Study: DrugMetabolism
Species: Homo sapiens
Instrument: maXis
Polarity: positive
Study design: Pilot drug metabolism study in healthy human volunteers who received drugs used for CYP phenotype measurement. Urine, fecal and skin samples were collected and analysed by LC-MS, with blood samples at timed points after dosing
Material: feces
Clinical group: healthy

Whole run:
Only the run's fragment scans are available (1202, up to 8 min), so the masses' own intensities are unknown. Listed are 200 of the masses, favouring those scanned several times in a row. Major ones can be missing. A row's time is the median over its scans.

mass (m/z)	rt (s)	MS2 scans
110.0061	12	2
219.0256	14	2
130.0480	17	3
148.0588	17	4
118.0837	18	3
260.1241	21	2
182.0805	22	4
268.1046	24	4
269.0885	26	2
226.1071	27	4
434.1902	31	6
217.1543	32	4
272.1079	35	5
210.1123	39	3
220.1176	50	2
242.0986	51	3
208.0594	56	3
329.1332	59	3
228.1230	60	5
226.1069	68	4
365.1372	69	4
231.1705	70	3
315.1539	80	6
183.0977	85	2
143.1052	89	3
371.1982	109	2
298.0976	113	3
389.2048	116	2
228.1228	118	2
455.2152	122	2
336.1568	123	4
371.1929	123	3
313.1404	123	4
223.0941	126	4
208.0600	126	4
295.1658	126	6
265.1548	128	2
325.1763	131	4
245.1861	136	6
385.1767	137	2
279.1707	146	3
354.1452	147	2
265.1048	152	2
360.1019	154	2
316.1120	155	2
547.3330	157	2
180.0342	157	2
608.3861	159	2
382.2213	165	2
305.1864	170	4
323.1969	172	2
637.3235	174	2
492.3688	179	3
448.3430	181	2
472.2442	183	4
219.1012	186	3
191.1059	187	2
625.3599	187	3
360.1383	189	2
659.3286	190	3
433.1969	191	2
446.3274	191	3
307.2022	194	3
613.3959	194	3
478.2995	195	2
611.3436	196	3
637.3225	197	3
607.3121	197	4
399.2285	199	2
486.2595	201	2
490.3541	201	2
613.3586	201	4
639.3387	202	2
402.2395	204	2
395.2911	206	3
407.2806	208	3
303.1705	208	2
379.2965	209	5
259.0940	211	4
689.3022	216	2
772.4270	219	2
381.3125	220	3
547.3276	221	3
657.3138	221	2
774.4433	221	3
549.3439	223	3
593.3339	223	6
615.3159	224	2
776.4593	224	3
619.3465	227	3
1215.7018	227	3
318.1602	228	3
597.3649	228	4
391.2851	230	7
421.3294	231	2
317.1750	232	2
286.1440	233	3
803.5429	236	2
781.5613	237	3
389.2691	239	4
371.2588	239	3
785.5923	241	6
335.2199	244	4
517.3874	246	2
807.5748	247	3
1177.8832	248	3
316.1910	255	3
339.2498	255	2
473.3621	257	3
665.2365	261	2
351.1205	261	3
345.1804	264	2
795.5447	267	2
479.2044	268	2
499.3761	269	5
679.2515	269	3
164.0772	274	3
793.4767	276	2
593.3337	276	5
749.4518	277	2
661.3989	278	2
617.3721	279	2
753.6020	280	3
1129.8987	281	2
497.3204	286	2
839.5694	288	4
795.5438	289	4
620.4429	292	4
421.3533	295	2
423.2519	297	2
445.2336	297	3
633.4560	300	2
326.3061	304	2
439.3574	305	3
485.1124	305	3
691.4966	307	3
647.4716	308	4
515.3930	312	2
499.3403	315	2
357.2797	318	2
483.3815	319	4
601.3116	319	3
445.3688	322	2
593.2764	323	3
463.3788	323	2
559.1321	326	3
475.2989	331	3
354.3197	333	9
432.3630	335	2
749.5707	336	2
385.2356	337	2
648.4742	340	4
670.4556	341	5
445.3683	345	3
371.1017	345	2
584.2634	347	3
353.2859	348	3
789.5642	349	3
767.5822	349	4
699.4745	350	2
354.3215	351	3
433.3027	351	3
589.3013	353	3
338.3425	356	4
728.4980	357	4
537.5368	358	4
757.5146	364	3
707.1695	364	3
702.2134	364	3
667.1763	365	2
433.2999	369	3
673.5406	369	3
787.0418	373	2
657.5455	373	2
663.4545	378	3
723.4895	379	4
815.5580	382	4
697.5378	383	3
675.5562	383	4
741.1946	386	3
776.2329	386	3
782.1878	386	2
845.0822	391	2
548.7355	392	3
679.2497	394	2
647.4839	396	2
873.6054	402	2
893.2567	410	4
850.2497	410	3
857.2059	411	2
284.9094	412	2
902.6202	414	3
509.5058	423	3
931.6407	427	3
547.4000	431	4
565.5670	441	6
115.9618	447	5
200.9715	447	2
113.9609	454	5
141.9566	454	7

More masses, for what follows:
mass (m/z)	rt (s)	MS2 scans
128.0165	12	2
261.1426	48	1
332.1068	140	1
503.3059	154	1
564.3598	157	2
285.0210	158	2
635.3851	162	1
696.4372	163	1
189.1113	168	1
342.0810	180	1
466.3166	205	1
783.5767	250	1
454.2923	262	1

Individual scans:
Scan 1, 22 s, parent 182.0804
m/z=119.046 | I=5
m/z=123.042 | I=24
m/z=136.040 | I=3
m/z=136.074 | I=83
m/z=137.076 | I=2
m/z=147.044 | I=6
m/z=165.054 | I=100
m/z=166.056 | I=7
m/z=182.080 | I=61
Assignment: Putatively Tyrosine (C9H11NO3, [M+H]+): NC(Cc1ccc(O)cc1)C(=O)O Stereochemistry is not determined. Compound class: Organic acids and derivatives > Carboxylic acids and derivatives.
Annotated peaks:
- 182.080 = C9H12NO3+ precursor
- 165.054 = C9H9O3+ (NH3 lost)
- 147.044 = C9H7O2+ (H2O + NH3 lost)
- 136.074 = C8H10NO+ (CH2O2 lost)

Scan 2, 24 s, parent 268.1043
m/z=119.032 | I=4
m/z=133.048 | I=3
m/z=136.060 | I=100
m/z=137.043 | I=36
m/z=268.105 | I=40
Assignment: [M+H]+ of C10H13N5O4, probably Adenosine, Nc1ncnc2c1ncn2C1OC(CO)C(O)C1O.
Structure candidates for C10H13N5O4 [M+H]+, most likely first:
- 0.83 Adenosine, Nc1ncnc2c1ncn2C1OC(CO)C(O)C1O
- 0.17 not listed

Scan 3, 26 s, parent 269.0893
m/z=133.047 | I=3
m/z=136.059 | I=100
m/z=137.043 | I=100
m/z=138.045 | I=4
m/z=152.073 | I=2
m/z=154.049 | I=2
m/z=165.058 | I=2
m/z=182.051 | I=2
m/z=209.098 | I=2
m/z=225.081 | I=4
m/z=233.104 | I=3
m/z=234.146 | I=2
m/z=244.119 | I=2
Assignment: [M+H]+ of C10H12N4O5, probably Inosine, O=c1nc[nH]c2c1ncn2C1OC(CO)C(O)C1O. Class: Purine nucleosides.
Annotated peaks:
- 137.043 = C4H9O5+
- 136.059 = C4H10NO4+
Structure candidates for C10H12N4O5 [M+H]+, most likely first:
- 0.87 Inosine, O=c1nc[nH]c2c1ncn2C1OC(CO)C(O)C1O
- 0.13 not listed

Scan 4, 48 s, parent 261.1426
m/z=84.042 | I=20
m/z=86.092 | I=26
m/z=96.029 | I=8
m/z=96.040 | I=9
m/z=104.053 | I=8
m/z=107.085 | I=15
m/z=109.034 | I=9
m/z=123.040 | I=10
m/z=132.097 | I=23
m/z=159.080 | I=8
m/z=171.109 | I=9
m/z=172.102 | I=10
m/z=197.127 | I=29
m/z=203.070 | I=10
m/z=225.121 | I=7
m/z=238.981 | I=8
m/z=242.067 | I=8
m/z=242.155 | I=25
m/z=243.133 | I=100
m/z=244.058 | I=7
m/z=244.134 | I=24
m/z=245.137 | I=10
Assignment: Tentatively gamma-Glutamylleucine, CC(C)CC(NC(=O)CCC(N)C(=O)O)C(=O)O or a related isomer (C11H20N2O5, [M+H]+). This scan alone may not settle the call.
Annotated peaks:
- 243.133 = C11H19N2O4+ (H2O lost)
- 225.121 = C11H17N2O3+ (2 H2O lost)
- 197.127 = C10H17N2O2+ (CH2O2 + H2O lost)
- 123.040 = C2H7N2O4+
- 107.085 = C8H11+
- 96.029 = CH6NO4+
Structure candidates for C11H20N2O5 [M+H]+, most likely first:
- 0.28 gamma-Glutamylleucine, CC(C)CC(NC(=O)CCC(N)C(=O)O)C(=O)O
- 0.72 not listed

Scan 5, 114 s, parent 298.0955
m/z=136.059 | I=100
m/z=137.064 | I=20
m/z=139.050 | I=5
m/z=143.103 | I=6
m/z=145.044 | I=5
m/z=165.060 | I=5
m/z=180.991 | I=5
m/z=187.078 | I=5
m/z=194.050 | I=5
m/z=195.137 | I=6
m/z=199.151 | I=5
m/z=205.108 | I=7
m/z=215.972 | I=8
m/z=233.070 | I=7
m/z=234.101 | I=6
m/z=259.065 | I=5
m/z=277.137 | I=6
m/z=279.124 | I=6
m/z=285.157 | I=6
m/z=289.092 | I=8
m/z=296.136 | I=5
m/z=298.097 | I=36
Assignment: Tentatively 5'-methylthioadenosine, CSCC1OC(n2cnc3c(N)ncnc32)C(O)C1O (C11H15N5O3S, [M+H]+). This scan alone may not settle the call.
Annotated peaks:
- 298.097 = C11H16N5O3S+ precursor
- 233.070 = C7H13N4O3S+ (C4H3N lost)
- 205.108 = C10H13N4O+ (CH3NO2S lost)
- 139.050 = C6H7N2O2+
Structure candidates for C11H15N5O3S [M+H]+, most likely first:
- 0.67 5'-methylthioadenosine, CSCC1OC(n2cnc3c(N)ncnc32)C(O)C1O
- 0.33 not listed

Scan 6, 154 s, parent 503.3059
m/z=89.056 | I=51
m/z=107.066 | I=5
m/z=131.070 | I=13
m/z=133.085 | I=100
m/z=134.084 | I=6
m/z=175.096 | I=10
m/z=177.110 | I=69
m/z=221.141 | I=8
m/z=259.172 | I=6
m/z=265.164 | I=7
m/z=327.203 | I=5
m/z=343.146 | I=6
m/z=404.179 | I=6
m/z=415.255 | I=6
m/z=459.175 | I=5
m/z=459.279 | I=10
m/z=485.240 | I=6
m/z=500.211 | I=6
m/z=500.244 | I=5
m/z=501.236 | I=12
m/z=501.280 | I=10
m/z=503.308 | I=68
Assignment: [M+H]+ of C22H46O12, probably undecaethylene glycol, OCCOCCOCCOCCOCCOCCOCCOCCOCCOCCOCCO. Class: Organooxygen compounds. This scan alone may not settle the call.
Annotated peaks:
- 503.308 = C22H47O12+ precursor
- 459.279 = C20H43O11+ (C2H4O lost)
- 415.255 = C18H39O10+ (piece *OCCOCCOCCOCCOCCOCCOCCOCCOCCO)
- 265.164 = C12H25O6+ (piece *CCOCCOCCOCCOCCOCCO)
- 175.096 = C8H15O4+
- 133.085 = C6H13O3+ (piece *CCOCCOCCO)
- 131.070 = C6H11O3+
Structure candidates for C22H46O12 [M+H]+, most likely first:
- 0.79 undecaethylene glycol, OCCOCCOCCOCCOCCOCCOCCOCCOCCOCCOCCO
- 0.21 not listed

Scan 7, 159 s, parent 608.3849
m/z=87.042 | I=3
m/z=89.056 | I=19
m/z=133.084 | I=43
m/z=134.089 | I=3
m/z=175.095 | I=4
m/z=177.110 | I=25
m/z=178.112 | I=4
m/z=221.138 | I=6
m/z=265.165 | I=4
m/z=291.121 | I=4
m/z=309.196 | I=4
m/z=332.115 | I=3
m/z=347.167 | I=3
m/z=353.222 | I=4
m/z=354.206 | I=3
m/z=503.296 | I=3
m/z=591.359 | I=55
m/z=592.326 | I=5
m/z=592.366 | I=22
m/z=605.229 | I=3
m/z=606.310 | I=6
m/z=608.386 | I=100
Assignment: [M+NH4]+ of C26H54O14, probably HO-PEG13-OH, OCCOCCOCCOCCOCCOCCOCCOCCOCCOCCOCCOCCOCCO. Class: Organooxygen compounds.
Annotated peaks:
- 608.386 = C26H58NO14+ precursor
- 591.359 = C26H55O14+ (NH3 lost)
- 332.115 = C10H22NO11+
- 291.121 = C16H19O5+
- 221.138 = C10H21O5+ (piece *CCOCCOCCOCCOCCO)
- 177.110 = C8H17O4+ (piece *CCOCCOCCOCCO)
- 175.095 = C8H15O4+
- 133.084 = C6H13O3+ (piece *CCOCCOCCO)
Structure candidates for C26H54O14 [M+NH4]+, most likely first:
- 0.82 HO-PEG13-OH, OCCOCCOCCOCCOCCOCCOCCOCCOCCOCCOCCOCCOCCO
- 0.18 not listed

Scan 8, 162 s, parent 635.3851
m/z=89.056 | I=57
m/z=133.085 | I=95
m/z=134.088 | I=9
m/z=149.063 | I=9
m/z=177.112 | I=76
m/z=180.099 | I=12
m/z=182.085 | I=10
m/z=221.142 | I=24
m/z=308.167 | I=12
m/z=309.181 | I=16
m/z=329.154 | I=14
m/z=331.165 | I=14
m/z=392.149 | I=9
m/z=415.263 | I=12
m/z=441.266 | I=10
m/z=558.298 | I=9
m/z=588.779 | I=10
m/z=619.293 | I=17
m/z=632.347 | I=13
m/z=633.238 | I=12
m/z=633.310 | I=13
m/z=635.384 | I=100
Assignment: [M+H]+ of C28H58O15, probably HO-PEG14-OH, OCCOCCOCCOCCOCCOCCOCCOCCOCCOCCOCCOCCOCCOCCO. Class: Organooxygen compounds.
Annotated peaks:
- 635.384 = C28H59O15+ precursor
- 441.266 = C20H41O10+ (piece *CCOCCOCCOCCOCCOCCOCCOCCOCCOCCO)
- 329.154 = C23H21O2+
- 309.181 = C21H25O2+
- 177.112 = C8H17O4+ (piece *CCOCCOCCOCCO)
- 133.085 = C6H13O3+ (piece *CCOCCOCCO)
Structure candidates for C28H58O15 [M+H]+, most likely first:
- 0.85 HO-PEG14-OH, OCCOCCOCCOCCOCCOCCOCCOCCOCCOCCOCCOCCOCCOCCO
- 0.15 not listed

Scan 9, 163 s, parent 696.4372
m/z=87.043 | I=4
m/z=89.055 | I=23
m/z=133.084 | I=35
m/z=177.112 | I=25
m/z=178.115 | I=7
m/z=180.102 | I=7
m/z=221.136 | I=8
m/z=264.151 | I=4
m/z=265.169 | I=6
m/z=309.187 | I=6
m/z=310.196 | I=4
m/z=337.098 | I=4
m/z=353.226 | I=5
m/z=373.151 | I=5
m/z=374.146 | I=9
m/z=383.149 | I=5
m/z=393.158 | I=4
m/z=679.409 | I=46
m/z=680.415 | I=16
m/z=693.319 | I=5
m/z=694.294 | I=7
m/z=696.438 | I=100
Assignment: HO-PEG15-OH, OCCOCCOCCOCCOCCOCCOCCOCCOCCOCCOCCOCCOCCOCCOCCO; C30H62O16, [M+NH4]+. No standard was run.

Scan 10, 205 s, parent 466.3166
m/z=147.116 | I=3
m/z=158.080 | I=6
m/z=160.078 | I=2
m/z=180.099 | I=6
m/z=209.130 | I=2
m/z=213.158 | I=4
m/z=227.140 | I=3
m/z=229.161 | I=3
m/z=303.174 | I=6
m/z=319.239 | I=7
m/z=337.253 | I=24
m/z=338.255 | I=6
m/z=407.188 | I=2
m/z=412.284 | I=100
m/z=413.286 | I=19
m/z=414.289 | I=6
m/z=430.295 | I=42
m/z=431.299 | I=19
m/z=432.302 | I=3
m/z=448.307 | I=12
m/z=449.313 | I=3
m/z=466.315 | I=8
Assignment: [M+H]+ of C26H43NO6. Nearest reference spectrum glycocholic acid, C1(C(C)CCC(=O)NCC(=O)O)CCC2C3C(O)CC4CC(O)CCC4(C)C3CC(O)C12C; the fit is partial, so an isomer is as likely. (Lipids and lipid-like molecules / Steroids and steroid derivatives).
Annotated peaks:
- 466.315 = C26H44NO6+ precursor
- 430.295 = C26H40NO4+ (2 H2O lost)
- 412.284 = C26H38NO3+ (3 H2O lost)
- 337.253 = C24H33O+
- 319.239 = C24H31+
- 209.130 = C16H17+
- 158.080 = C7H12NO3+

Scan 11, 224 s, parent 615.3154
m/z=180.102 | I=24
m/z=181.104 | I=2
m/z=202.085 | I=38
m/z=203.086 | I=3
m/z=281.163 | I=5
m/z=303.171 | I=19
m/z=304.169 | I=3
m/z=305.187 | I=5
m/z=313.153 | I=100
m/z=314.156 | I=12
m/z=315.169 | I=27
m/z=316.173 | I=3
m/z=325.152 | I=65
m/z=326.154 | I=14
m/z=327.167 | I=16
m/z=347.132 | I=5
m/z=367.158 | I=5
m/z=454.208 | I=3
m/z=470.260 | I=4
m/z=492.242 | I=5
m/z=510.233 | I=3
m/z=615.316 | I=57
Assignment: Tentatively Urobilinogen, CCC1=C(C)C(Cc2[nH]c(Cc3[nH]c(CC4NC(=O)C(C)=C4CC)c(C)c3CCC(=O)O)c(CCC(=O)O)c2C)NC1=O (C33H44N4O6, [M+Na]+). Class: Tetrapyrroles and derivatives.
Annotated peaks:
- 615.316 = C33H44N4NaO6+ precursor
- 492.242 = C26H35N3NaO5+
- 202.085 = C12H12NO2+
- 180.102 = C10H14NO2+
Structure candidates for C33H44N4O6 [M+Na]+, most likely first:
- 0.55 Urobilinogen, CCC1=C(C)C(Cc2[nH]c(Cc3[nH]c(CC4NC(=O)C(C)=C4CC)c(C)c3CCC(=O)O)c(CCC(=O)O)c2C)NC1=O
- 0.16 CCC1=C(C)C(Cc2[nH]c(Cc3[nH]c(CC4NC(=O)C(CC)=C4C)c(C)c3CCC(=O)O)c(CCC(=O)O)c2C)NC1=O
- 0.29 not listed

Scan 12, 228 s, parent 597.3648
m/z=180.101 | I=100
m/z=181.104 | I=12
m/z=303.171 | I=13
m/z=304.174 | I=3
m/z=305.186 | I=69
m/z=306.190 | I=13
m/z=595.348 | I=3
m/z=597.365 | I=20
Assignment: [M+H]+ of C33H48N4O6, probably Stercobilinogen, CCC1C(=O)NC(Cc2[nH]c(Cc3[nH]c(CC4NC(=O)C(C)C4CC)c(C)c3CCC(=O)O)c(CCC(=O)O)c2C)C1C. Class: Tetrapyrroles and derivatives.
Annotated peaks:
- 597.365 = C33H49N4O6+ precursor
- 305.186 = C17H25N2O3+
- 303.171 = C17H23N2O3+
- 180.101 = C10H14NO2+
Structure candidates for C33H48N4O6 [M+H]+, most likely first:
- 0.72 Stercobilinogen, CCC1C(=O)NC(Cc2[nH]c(Cc3[nH]c(CC4NC(=O)C(C)C4CC)c(C)c3CCC(=O)O)c(CCC(=O)O)c2C)C1C
- 0.28 not listed

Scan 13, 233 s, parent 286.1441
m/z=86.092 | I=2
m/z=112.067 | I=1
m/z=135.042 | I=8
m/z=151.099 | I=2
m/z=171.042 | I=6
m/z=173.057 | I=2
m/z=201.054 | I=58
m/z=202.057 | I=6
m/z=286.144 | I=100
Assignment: C17H19NO3, seen as [M+H]+. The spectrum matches Piperine, O=C(C=CC=Cc1ccc2c(c1)OCO2)N1CCCCC1 (MSI level 2). Regioisomers cannot be ruled out by MS2. Belongs to Alkaloids and derivatives.
Annotated peaks:
- 286.144 = C17H20NO3+ precursor
- 201.054 = C12H9O3+ (piece *C(=O)C=CC=Cc1ccc2c(c1)OCO2)
- 171.042 = C11H7O2+

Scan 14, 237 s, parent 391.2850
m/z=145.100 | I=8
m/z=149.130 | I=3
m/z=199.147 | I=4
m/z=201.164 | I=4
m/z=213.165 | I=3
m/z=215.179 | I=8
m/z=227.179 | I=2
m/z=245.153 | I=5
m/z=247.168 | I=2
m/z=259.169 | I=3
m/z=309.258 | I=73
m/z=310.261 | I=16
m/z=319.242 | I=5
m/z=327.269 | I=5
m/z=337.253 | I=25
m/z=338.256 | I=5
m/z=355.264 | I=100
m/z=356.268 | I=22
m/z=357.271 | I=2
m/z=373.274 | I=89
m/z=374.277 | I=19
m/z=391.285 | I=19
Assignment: Level 2: 12-Ketolithocholic acid | C24H38O4 | [M+H]+ | CC(CCC(=O)O)C1CCC2C3CCC4CC(O)CCC4(C)C3CC(=O)C12C. Belongs to Lipids and lipid-like molecules > Steroids and steroid derivatives.
Annotated peaks:
- 391.285 = C24H39O4+ precursor
- 373.274 = C24H37O3+ (H2O lost)
- 355.264 = C24H35O2+ (2 H2O lost)
- 337.253 = C24H33O+ (3 H2O lost)
- 319.242 = C24H31+
- 309.258 = C23H33+
- 259.169 = C17H23O2+
- 247.168 = C16H23O2+
- 245.153 = C16H21O2+
- 227.179 = C17H23+
- 215.179 = C16H23+
- 201.164 = C15H21+
- 199.147 = C15H19+
- 145.100 = C11H13+

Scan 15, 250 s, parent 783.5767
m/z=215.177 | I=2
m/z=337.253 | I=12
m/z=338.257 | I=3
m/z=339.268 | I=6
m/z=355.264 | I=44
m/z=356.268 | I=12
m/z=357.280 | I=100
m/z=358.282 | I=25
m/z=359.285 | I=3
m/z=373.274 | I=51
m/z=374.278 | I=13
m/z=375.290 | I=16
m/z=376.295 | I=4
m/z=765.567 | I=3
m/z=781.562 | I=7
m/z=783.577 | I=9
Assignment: Tentatively CC(CCC(=O)O)C1CCC2C3C(O)CC4CC(OC(=O)CCC(C)C5CCC6C7C(O)CC8CC(O)CCC8(C)C7CC(O)C56C)CCC4(C)C3CCC12C or a related isomer (C48H78O8, [M+H]+).
Annotated peaks:
- 783.577 = C48H79O8+ precursor
- 375.290 = C24H39O3+
- 373.274 = C24H37O3+
- 357.280 = C24H37O2+
- 355.264 = C24H35O2+
- 339.268 = C24H35O+
- 337.253 = C24H33O+
Structure candidates for C48H78O8 [M+H]+, most likely first:
- 0.38 CC(CCC(=O)O)C1CCC2C3C(O)CC4CC(OC(=O)CCC(C)C5CCC6C7C(O)CC8CC(O)CCC8(C)C7CC(O)C56C)CCC4(C)C3CCC12C
- 0.10 CC(CCC(=O)OC1CCC2(C)C(C1)CC(O)C1C2CC(O)C2(C)C(C(C)CCC(=O)O)CCC12)C1CCC2C3CCC4CC(O)CCC4(C)C3CC(O)C12C
- 0.07 CC(CCC(=O)OC1CCC2(C)C(C1)CC(O)C1C2CC(O)C2(C)C(C(C)CCC(=O)O)CCC12)C1CCC2C3C(O)CC4CC(O)CCC4(C)C3CCC12C
- 0.45 not listed

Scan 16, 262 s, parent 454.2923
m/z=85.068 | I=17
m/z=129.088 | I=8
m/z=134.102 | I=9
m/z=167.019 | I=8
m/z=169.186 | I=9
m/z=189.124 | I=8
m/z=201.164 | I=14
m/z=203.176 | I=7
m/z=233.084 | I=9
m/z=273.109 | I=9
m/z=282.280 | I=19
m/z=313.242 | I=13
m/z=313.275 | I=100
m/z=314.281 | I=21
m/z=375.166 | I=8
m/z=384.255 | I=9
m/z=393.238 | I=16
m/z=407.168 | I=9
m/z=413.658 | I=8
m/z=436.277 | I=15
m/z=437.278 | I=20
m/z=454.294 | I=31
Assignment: [M+H]+ of LPE 16:0, C21H44NO7P (rule-based lipid annotation).
Annotated peaks:
- 454.294 = C21H45NO7P+ precursor
- 393.238 = C19H38O6P+ (C2H7NO lost)
- 282.280 = C18H36NO+
- 273.109 = C9H22O7P+
- 201.164 = C15H21+

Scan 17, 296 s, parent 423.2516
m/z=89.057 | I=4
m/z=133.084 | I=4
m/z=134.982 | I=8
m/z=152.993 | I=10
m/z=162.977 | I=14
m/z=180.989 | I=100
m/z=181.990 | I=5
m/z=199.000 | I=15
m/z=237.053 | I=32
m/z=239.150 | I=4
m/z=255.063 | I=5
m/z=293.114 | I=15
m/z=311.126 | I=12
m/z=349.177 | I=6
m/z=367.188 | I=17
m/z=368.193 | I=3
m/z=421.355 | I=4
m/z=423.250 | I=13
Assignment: [M+H]+ of C20H39O7P, probably dibutyl 2-dibutoxyphosphorylbutanedioate, CCCCOC(=O)CC(C(=O)OCCCC)P(=O)(OCCCC)OCCCC.
Annotated peaks:
- 423.250 = C20H40O7P+ precursor
- 367.188 = C16H32O7P+ (C4H8 lost)
- 349.177 = C16H30O6P+ (C4H10O lost)
- 311.126 = C12H24O7P+
- 293.114 = C12H22O6P+
- 255.063 = C8H16O7P+
- 237.053 = C8H14O6P+
- 199.000 = C4H8O7P+
- 180.989 = C4H6O6P+
- 162.977 = C4H4O5P+
Structure candidates for C20H39O7P [M+H]+, most likely first:
- 0.76 dibutyl 2-dibutoxyphosphorylbutanedioate, CCCCOC(=O)CC(C(=O)OCCCC)P(=O)(OCCCC)OCCCC
- 0.24 not listed

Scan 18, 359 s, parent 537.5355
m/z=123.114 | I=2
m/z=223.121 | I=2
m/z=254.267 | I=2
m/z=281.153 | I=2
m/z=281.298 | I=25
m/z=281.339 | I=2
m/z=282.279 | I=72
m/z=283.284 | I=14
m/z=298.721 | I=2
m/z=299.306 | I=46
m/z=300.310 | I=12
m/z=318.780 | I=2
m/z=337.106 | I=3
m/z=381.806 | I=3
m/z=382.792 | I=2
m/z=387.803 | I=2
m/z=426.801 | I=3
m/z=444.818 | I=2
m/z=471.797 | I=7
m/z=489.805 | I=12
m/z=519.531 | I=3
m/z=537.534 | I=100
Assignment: Tentatively N-[2-(hexadecanoylamino)ethyl]hexadecanamide, CCCCCCCCCCCCCCCC(=O)NCCNC(=O)CCCCCCCCCCCCCCC or a related isomer (C34H68N2O2, [M+H]+). Class: Fatty Acyls. This scan alone may not settle the call.
Annotated peaks:
- 537.534 = C34H69N2O2+ precursor
- 299.306 = C18H39N2O+
- 282.279 = C18H36NO+

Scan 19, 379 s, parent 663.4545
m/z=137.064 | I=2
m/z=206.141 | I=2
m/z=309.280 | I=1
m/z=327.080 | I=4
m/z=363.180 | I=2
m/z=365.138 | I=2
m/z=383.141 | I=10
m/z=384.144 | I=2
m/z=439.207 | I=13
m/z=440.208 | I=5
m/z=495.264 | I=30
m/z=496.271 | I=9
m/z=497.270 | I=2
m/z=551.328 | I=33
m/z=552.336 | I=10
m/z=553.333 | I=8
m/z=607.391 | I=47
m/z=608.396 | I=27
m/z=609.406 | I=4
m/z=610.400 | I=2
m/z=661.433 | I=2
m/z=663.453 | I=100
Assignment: Neutral formula C42H63O4P ([M+H]+); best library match Tris(2,4-di-tert-butylphenyl)phosphate, SMILES CC(C)(C)c1ccc(OP(=O)(Oc2ccc(C(C)(C)C)cc2C(C)(C)C)Oc2ccc(C(C)(C)C)cc2C(C)(C)C)c(C(C)(C)C)c1.
Annotated peaks:
- 663.453 = C42H64O4P+ precursor
- 608.396 = C38H57O4P+•
- 607.391 = C38H56O4P+ (C4H8 lost)
- 552.336 = C34H49O4P+•
- 551.328 = C34H48O4P+
- 496.271 = C30H41O4P+•
- 495.264 = C30H40O4P+
- 383.141 = C22H24O4P+

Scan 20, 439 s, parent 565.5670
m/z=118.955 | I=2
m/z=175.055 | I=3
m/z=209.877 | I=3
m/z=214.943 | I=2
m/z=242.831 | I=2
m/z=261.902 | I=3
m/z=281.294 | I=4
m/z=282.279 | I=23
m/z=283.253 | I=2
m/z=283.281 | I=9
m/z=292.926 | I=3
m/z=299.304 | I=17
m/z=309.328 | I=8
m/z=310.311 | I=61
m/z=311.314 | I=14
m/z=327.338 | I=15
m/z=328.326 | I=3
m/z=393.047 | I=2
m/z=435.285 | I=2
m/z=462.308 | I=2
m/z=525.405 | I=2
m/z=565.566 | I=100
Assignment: [M+H]+ of C36H72N2O2; probably N-[2-(hexadecanoylamino)ethyl]octadecanamide, CCCCCCCCCCCCCCCCCC(=O)NCCNC(=O)CCCCCCCCCCCCCCC or a near isomer. Class: Fatty Acyls. This scan alone may not settle the call.
Annotated peaks:
- 565.566 = C36H73N2O2+ precursor
- 310.311 = C20H40NO+
- 299.304 = C18H39N2O+
- 282.279 = C18H36NO+
- 281.294 = C18H37N2+

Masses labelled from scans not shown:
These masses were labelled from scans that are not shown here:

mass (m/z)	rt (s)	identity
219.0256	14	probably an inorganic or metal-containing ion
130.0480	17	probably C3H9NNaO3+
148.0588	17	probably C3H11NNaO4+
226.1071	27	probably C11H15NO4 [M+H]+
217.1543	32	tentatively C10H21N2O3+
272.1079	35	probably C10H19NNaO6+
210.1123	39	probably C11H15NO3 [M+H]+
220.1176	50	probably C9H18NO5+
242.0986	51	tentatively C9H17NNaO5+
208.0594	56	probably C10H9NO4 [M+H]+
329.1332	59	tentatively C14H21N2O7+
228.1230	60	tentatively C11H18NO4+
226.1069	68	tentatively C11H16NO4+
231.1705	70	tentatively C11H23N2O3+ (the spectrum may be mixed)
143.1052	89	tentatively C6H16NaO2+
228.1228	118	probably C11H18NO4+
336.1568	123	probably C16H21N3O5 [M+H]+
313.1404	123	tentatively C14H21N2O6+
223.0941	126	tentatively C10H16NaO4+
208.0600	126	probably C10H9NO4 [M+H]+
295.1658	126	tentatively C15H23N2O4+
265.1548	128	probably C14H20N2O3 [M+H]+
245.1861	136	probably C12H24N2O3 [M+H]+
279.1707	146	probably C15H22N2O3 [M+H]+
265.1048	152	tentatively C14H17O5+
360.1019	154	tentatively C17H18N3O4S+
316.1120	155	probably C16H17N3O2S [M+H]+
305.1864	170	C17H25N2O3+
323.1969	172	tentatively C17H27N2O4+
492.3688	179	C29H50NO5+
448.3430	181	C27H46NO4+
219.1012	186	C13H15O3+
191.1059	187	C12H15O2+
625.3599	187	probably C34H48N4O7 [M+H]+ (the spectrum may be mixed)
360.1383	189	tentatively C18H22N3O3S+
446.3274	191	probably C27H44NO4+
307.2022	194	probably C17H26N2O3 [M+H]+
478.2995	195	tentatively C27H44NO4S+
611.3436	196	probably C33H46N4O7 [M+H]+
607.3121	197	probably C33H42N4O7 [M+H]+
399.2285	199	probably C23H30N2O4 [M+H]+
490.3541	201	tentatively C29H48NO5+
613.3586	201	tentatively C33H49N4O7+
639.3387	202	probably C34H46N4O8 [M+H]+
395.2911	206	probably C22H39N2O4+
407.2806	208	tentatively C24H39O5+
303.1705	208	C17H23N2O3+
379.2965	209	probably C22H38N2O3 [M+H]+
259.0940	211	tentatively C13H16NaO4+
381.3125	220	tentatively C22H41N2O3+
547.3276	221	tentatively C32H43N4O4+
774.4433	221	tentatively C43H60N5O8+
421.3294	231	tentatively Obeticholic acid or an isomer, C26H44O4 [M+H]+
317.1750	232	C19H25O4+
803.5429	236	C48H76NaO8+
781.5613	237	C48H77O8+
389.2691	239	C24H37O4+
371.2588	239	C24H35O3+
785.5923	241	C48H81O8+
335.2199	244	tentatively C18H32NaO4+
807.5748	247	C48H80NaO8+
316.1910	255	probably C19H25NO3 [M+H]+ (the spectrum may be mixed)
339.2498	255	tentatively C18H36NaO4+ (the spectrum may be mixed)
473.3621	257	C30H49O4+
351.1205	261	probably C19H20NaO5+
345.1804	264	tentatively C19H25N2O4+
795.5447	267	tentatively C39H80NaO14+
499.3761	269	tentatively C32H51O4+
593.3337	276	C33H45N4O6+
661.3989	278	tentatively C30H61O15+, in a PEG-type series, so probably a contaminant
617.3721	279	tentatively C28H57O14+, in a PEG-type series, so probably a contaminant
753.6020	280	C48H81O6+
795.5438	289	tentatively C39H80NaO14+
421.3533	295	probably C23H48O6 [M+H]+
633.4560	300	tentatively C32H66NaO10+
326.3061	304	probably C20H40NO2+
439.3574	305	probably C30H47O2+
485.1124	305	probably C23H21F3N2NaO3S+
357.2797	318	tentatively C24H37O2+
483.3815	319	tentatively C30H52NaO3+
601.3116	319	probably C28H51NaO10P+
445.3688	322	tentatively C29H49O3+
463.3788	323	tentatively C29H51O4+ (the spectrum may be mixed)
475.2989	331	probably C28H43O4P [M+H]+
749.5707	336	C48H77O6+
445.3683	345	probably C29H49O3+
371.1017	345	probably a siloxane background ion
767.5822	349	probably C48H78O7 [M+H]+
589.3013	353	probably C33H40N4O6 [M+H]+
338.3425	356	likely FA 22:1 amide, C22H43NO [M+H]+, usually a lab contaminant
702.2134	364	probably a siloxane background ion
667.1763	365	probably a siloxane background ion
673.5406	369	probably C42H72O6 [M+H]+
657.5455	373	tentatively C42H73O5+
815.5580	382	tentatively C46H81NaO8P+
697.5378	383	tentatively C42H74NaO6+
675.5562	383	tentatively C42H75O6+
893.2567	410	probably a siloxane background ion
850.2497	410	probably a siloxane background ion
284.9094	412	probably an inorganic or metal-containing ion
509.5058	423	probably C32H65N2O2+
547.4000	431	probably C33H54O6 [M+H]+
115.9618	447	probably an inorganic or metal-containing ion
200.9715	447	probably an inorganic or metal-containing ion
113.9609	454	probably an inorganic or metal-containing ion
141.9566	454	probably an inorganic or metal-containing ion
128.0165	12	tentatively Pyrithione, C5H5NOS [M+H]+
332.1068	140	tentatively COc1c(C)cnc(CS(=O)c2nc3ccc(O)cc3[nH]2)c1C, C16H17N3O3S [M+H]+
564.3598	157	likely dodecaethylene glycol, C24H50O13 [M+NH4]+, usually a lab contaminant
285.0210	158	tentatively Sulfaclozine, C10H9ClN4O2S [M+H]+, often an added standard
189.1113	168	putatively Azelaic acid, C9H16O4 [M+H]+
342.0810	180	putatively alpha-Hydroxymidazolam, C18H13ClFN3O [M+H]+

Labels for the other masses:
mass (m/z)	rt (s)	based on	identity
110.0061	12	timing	probably [M+H-H2O]+ of the molecule that gives 128.0165 (tentatively Pyrithione)
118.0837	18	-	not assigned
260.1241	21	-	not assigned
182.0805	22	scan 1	putatively Tyrosine, C9H11NO3 [M+H]+
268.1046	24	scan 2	likely Adenosine, C10H13N5O4 [M+H]+
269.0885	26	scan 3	likely Inosine, C10H12N4O5 [M+H]+
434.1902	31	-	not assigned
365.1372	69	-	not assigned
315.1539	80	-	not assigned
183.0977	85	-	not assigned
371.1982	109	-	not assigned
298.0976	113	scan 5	tentatively 5'-methylthioadenosine, C11H15N5O3S [M+H]+
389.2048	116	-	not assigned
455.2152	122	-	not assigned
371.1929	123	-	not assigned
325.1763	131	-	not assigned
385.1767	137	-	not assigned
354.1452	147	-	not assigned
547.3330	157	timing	probably [M+H]+ of the molecule that gives 564.3598 (likely dodecaethylene glycol), usually a lab contaminant
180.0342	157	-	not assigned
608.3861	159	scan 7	likely HO-PEG13-OH, C26H54O14 [M+NH4]+, usually a lab contaminant
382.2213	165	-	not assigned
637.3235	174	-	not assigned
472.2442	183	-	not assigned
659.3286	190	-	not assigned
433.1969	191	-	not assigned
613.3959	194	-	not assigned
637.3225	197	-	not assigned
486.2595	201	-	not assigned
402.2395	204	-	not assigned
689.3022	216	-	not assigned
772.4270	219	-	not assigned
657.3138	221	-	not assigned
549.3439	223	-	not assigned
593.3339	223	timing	probably [M+H]+ of the molecule that gives 615.3159 (tentatively Urobilinogen)
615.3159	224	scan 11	tentatively Urobilinogen, C33H44N4O6 [M+Na]+
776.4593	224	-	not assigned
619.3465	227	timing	probably [M+Na]+ of the molecule that gives 597.3649 (likely Stercobilinogen)
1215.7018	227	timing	probably [2M+Na]+ of the molecule that gives 597.3649 (likely Stercobilinogen)
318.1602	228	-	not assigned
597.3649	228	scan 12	likely Stercobilinogen, C33H48N4O6 [M+H]+
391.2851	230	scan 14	putatively 12-Ketolithocholic acid, C24H38O4 [M+H]+
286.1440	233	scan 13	putatively Piperine, C17H19NO3 [M+H]+
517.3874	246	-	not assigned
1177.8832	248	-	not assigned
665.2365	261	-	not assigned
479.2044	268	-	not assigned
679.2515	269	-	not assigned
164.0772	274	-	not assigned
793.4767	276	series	probably a PEG-type polymer or detergent, in a series with steps of C2H4O
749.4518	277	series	probably a PEG-type polymer or detergent, in a series with steps of C2H4O
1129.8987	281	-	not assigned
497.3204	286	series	probably a PEG-type polymer or detergent, in a series with steps of C2H4O
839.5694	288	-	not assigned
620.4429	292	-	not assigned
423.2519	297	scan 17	likely dibutyl 2-dibutoxyphosphorylbutanedioate, C20H39O7P [M+H]+, usually a lab contaminant
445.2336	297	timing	probably [M+Na]+ of the molecule that gives 423.2519 (likely dibutyl 2-dibutoxyphosphorylbutanedioate), usually a lab contaminant
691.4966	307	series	probably a PEG-type polymer or detergent, in a series with steps of C2H4O
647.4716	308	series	probably a PEG-type polymer or detergent, in a series with steps of C2H4O
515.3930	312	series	probably a PEG-type polymer or detergent, in a series with steps of C2H4O
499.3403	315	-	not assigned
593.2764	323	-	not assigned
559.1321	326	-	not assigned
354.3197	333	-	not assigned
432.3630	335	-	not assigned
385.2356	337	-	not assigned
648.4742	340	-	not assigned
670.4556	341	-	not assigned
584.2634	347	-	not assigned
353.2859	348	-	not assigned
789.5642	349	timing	probably [M+Na]+ of the molecule that gives 767.5822 (C48H78O7)
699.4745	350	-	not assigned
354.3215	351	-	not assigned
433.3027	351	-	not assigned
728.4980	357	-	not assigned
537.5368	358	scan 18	tentatively N-[2-(hexadecanoylamino)ethyl]hexadecanamide or an isomer, C34H68N2O2 [M+H]+, usually a lab contaminant
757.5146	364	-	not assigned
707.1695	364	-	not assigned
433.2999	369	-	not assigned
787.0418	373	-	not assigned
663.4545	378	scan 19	putatively Tris(2,4-di-tert-butylphenyl)phosphate, C42H63O4P [M+H]+, usually a lab contaminant
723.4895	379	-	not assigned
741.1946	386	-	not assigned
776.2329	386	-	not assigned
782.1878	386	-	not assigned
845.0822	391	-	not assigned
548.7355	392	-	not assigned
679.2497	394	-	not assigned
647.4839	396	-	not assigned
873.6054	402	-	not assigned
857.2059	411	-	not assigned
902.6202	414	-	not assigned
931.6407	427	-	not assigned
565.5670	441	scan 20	likely N-[2-(hexadecanoylamino)ethyl]octadecanamide or an isomer, C36H72N2O2 [M+H]+, usually a lab contaminant
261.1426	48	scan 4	tentatively gamma-Glutamylleucine or an isomer, C11H20N2O5 [M+H]+
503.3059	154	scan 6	likely undecaethylene glycol, C22H46O12 [M+H]+, usually a lab contaminant
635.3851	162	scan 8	likely HO-PEG14-OH, C28H58O15 [M+H]+, usually a lab contaminant
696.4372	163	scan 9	likely HO-PEG15-OH, C30H62O16 [M+NH4]+, usually a lab contaminant
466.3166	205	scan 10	tentatively glycocholic acid or an isomer, C26H43NO6 [M+H]+
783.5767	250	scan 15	tentatively CC(CCC(=O)O)C1CCC2C3C(O)CC4CC(OC(=O)CCC(C)C5CCC6C7C(O)CC8CC(O)CCC8(C)C7CC(O)C56C)CCC4(C)C3CCC12C or an isomer, C48H78O8 [M+H]+
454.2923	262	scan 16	LPE 16:0, C21H44NO7P [M+H]+

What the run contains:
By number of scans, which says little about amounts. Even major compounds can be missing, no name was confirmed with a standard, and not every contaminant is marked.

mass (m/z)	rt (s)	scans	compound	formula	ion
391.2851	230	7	putatively 12-Ketolithocholic acid	C24H38O4	[M+H]+
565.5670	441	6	likely N-[2-(hexadecanoylamino)ethyl]octadecanamide or an isomer, usually a lab contaminant	C36H72N2O2	[M+H]+
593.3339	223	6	tentatively Urobilinogen	C33H44N4O6	probably [M+H]+
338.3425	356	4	likely FA 22:1 amide, usually a lab contaminant	C22H43NO	[M+H]+
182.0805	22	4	putatively Tyrosine	C9H11NO3	[M+H]+
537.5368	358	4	tentatively N-[2-(hexadecanoylamino)ethyl]hexadecanamide or an isomer, usually a lab contaminant	C34H68N2O2	[M+H]+
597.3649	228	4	likely Stercobilinogen	C33H48N4O6	[M+H]+
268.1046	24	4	likely Adenosine	C10H13N5O4	[M+H]+
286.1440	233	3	putatively Piperine	C17H19NO3	[M+H]+
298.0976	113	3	tentatively 5'-methylthioadenosine	C11H15N5O3S	[M+H]+
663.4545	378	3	putatively Tris(2,4-di-tert-butylphenyl)phosphate, usually a lab contaminant	C42H63O4P	[M+H]+
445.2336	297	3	likely dibutyl 2-dibutoxyphosphorylbutanedioate, usually a lab contaminant	C20H39O7P	probably [M+Na]+
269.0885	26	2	likely Inosine	C10H12N4O5	[M+H]+
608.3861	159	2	likely HO-PEG13-OH, usually a lab contaminant	C26H54O14	[M+NH4]+
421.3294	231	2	tentatively Obeticholic acid or an isomer	C26H44O4	[M+H]+
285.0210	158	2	tentatively Sulfaclozine, often an added standard	C10H9ClN4O2S	[M+H]+
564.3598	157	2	likely dodecaethylene glycol, usually a lab contaminant	C24H50O13	[M+NH4]+
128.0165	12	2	tentatively Pyrithione	C5H5NOS	[M+H]+
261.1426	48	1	tentatively gamma-Glutamylleucine or an isomer	C11H20N2O5	[M+H]+
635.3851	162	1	likely HO-PEG14-OH, usually a lab contaminant	C28H58O15	[M+H]+
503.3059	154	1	likely undecaethylene glycol, usually a lab contaminant	C22H46O12	[M+H]+
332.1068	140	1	tentatively COc1c(C)cnc(CS(=O)c2nc3ccc(O)cc3[nH]2)c1C	C16H17N3O3S	[M+H]+
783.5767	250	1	tentatively CC(CCC(=O)O)C1CCC2C3C(O)CC4CC(OC(=O)CCC(C)C5CCC6C7C(O)CC8CC(O)CCC8(C)C7CC(O)C56C)CCC4(C)C3CCC12C or an isomer	C48H78O8	[M+H]+
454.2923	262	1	LPE 16:0	C21H44NO7P	[M+H]+
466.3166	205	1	tentatively glycocholic acid or an isomer	C26H43NO6	[M+H]+
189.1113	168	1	putatively Azelaic acid	C9H16O4	[M+H]+
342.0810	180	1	putatively alpha-Hydroxymidazolam	C18H13ClFN3O	[M+H]+
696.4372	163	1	likely HO-PEG15-OH, usually a lab contaminant	C30H62O16	[M+NH4]+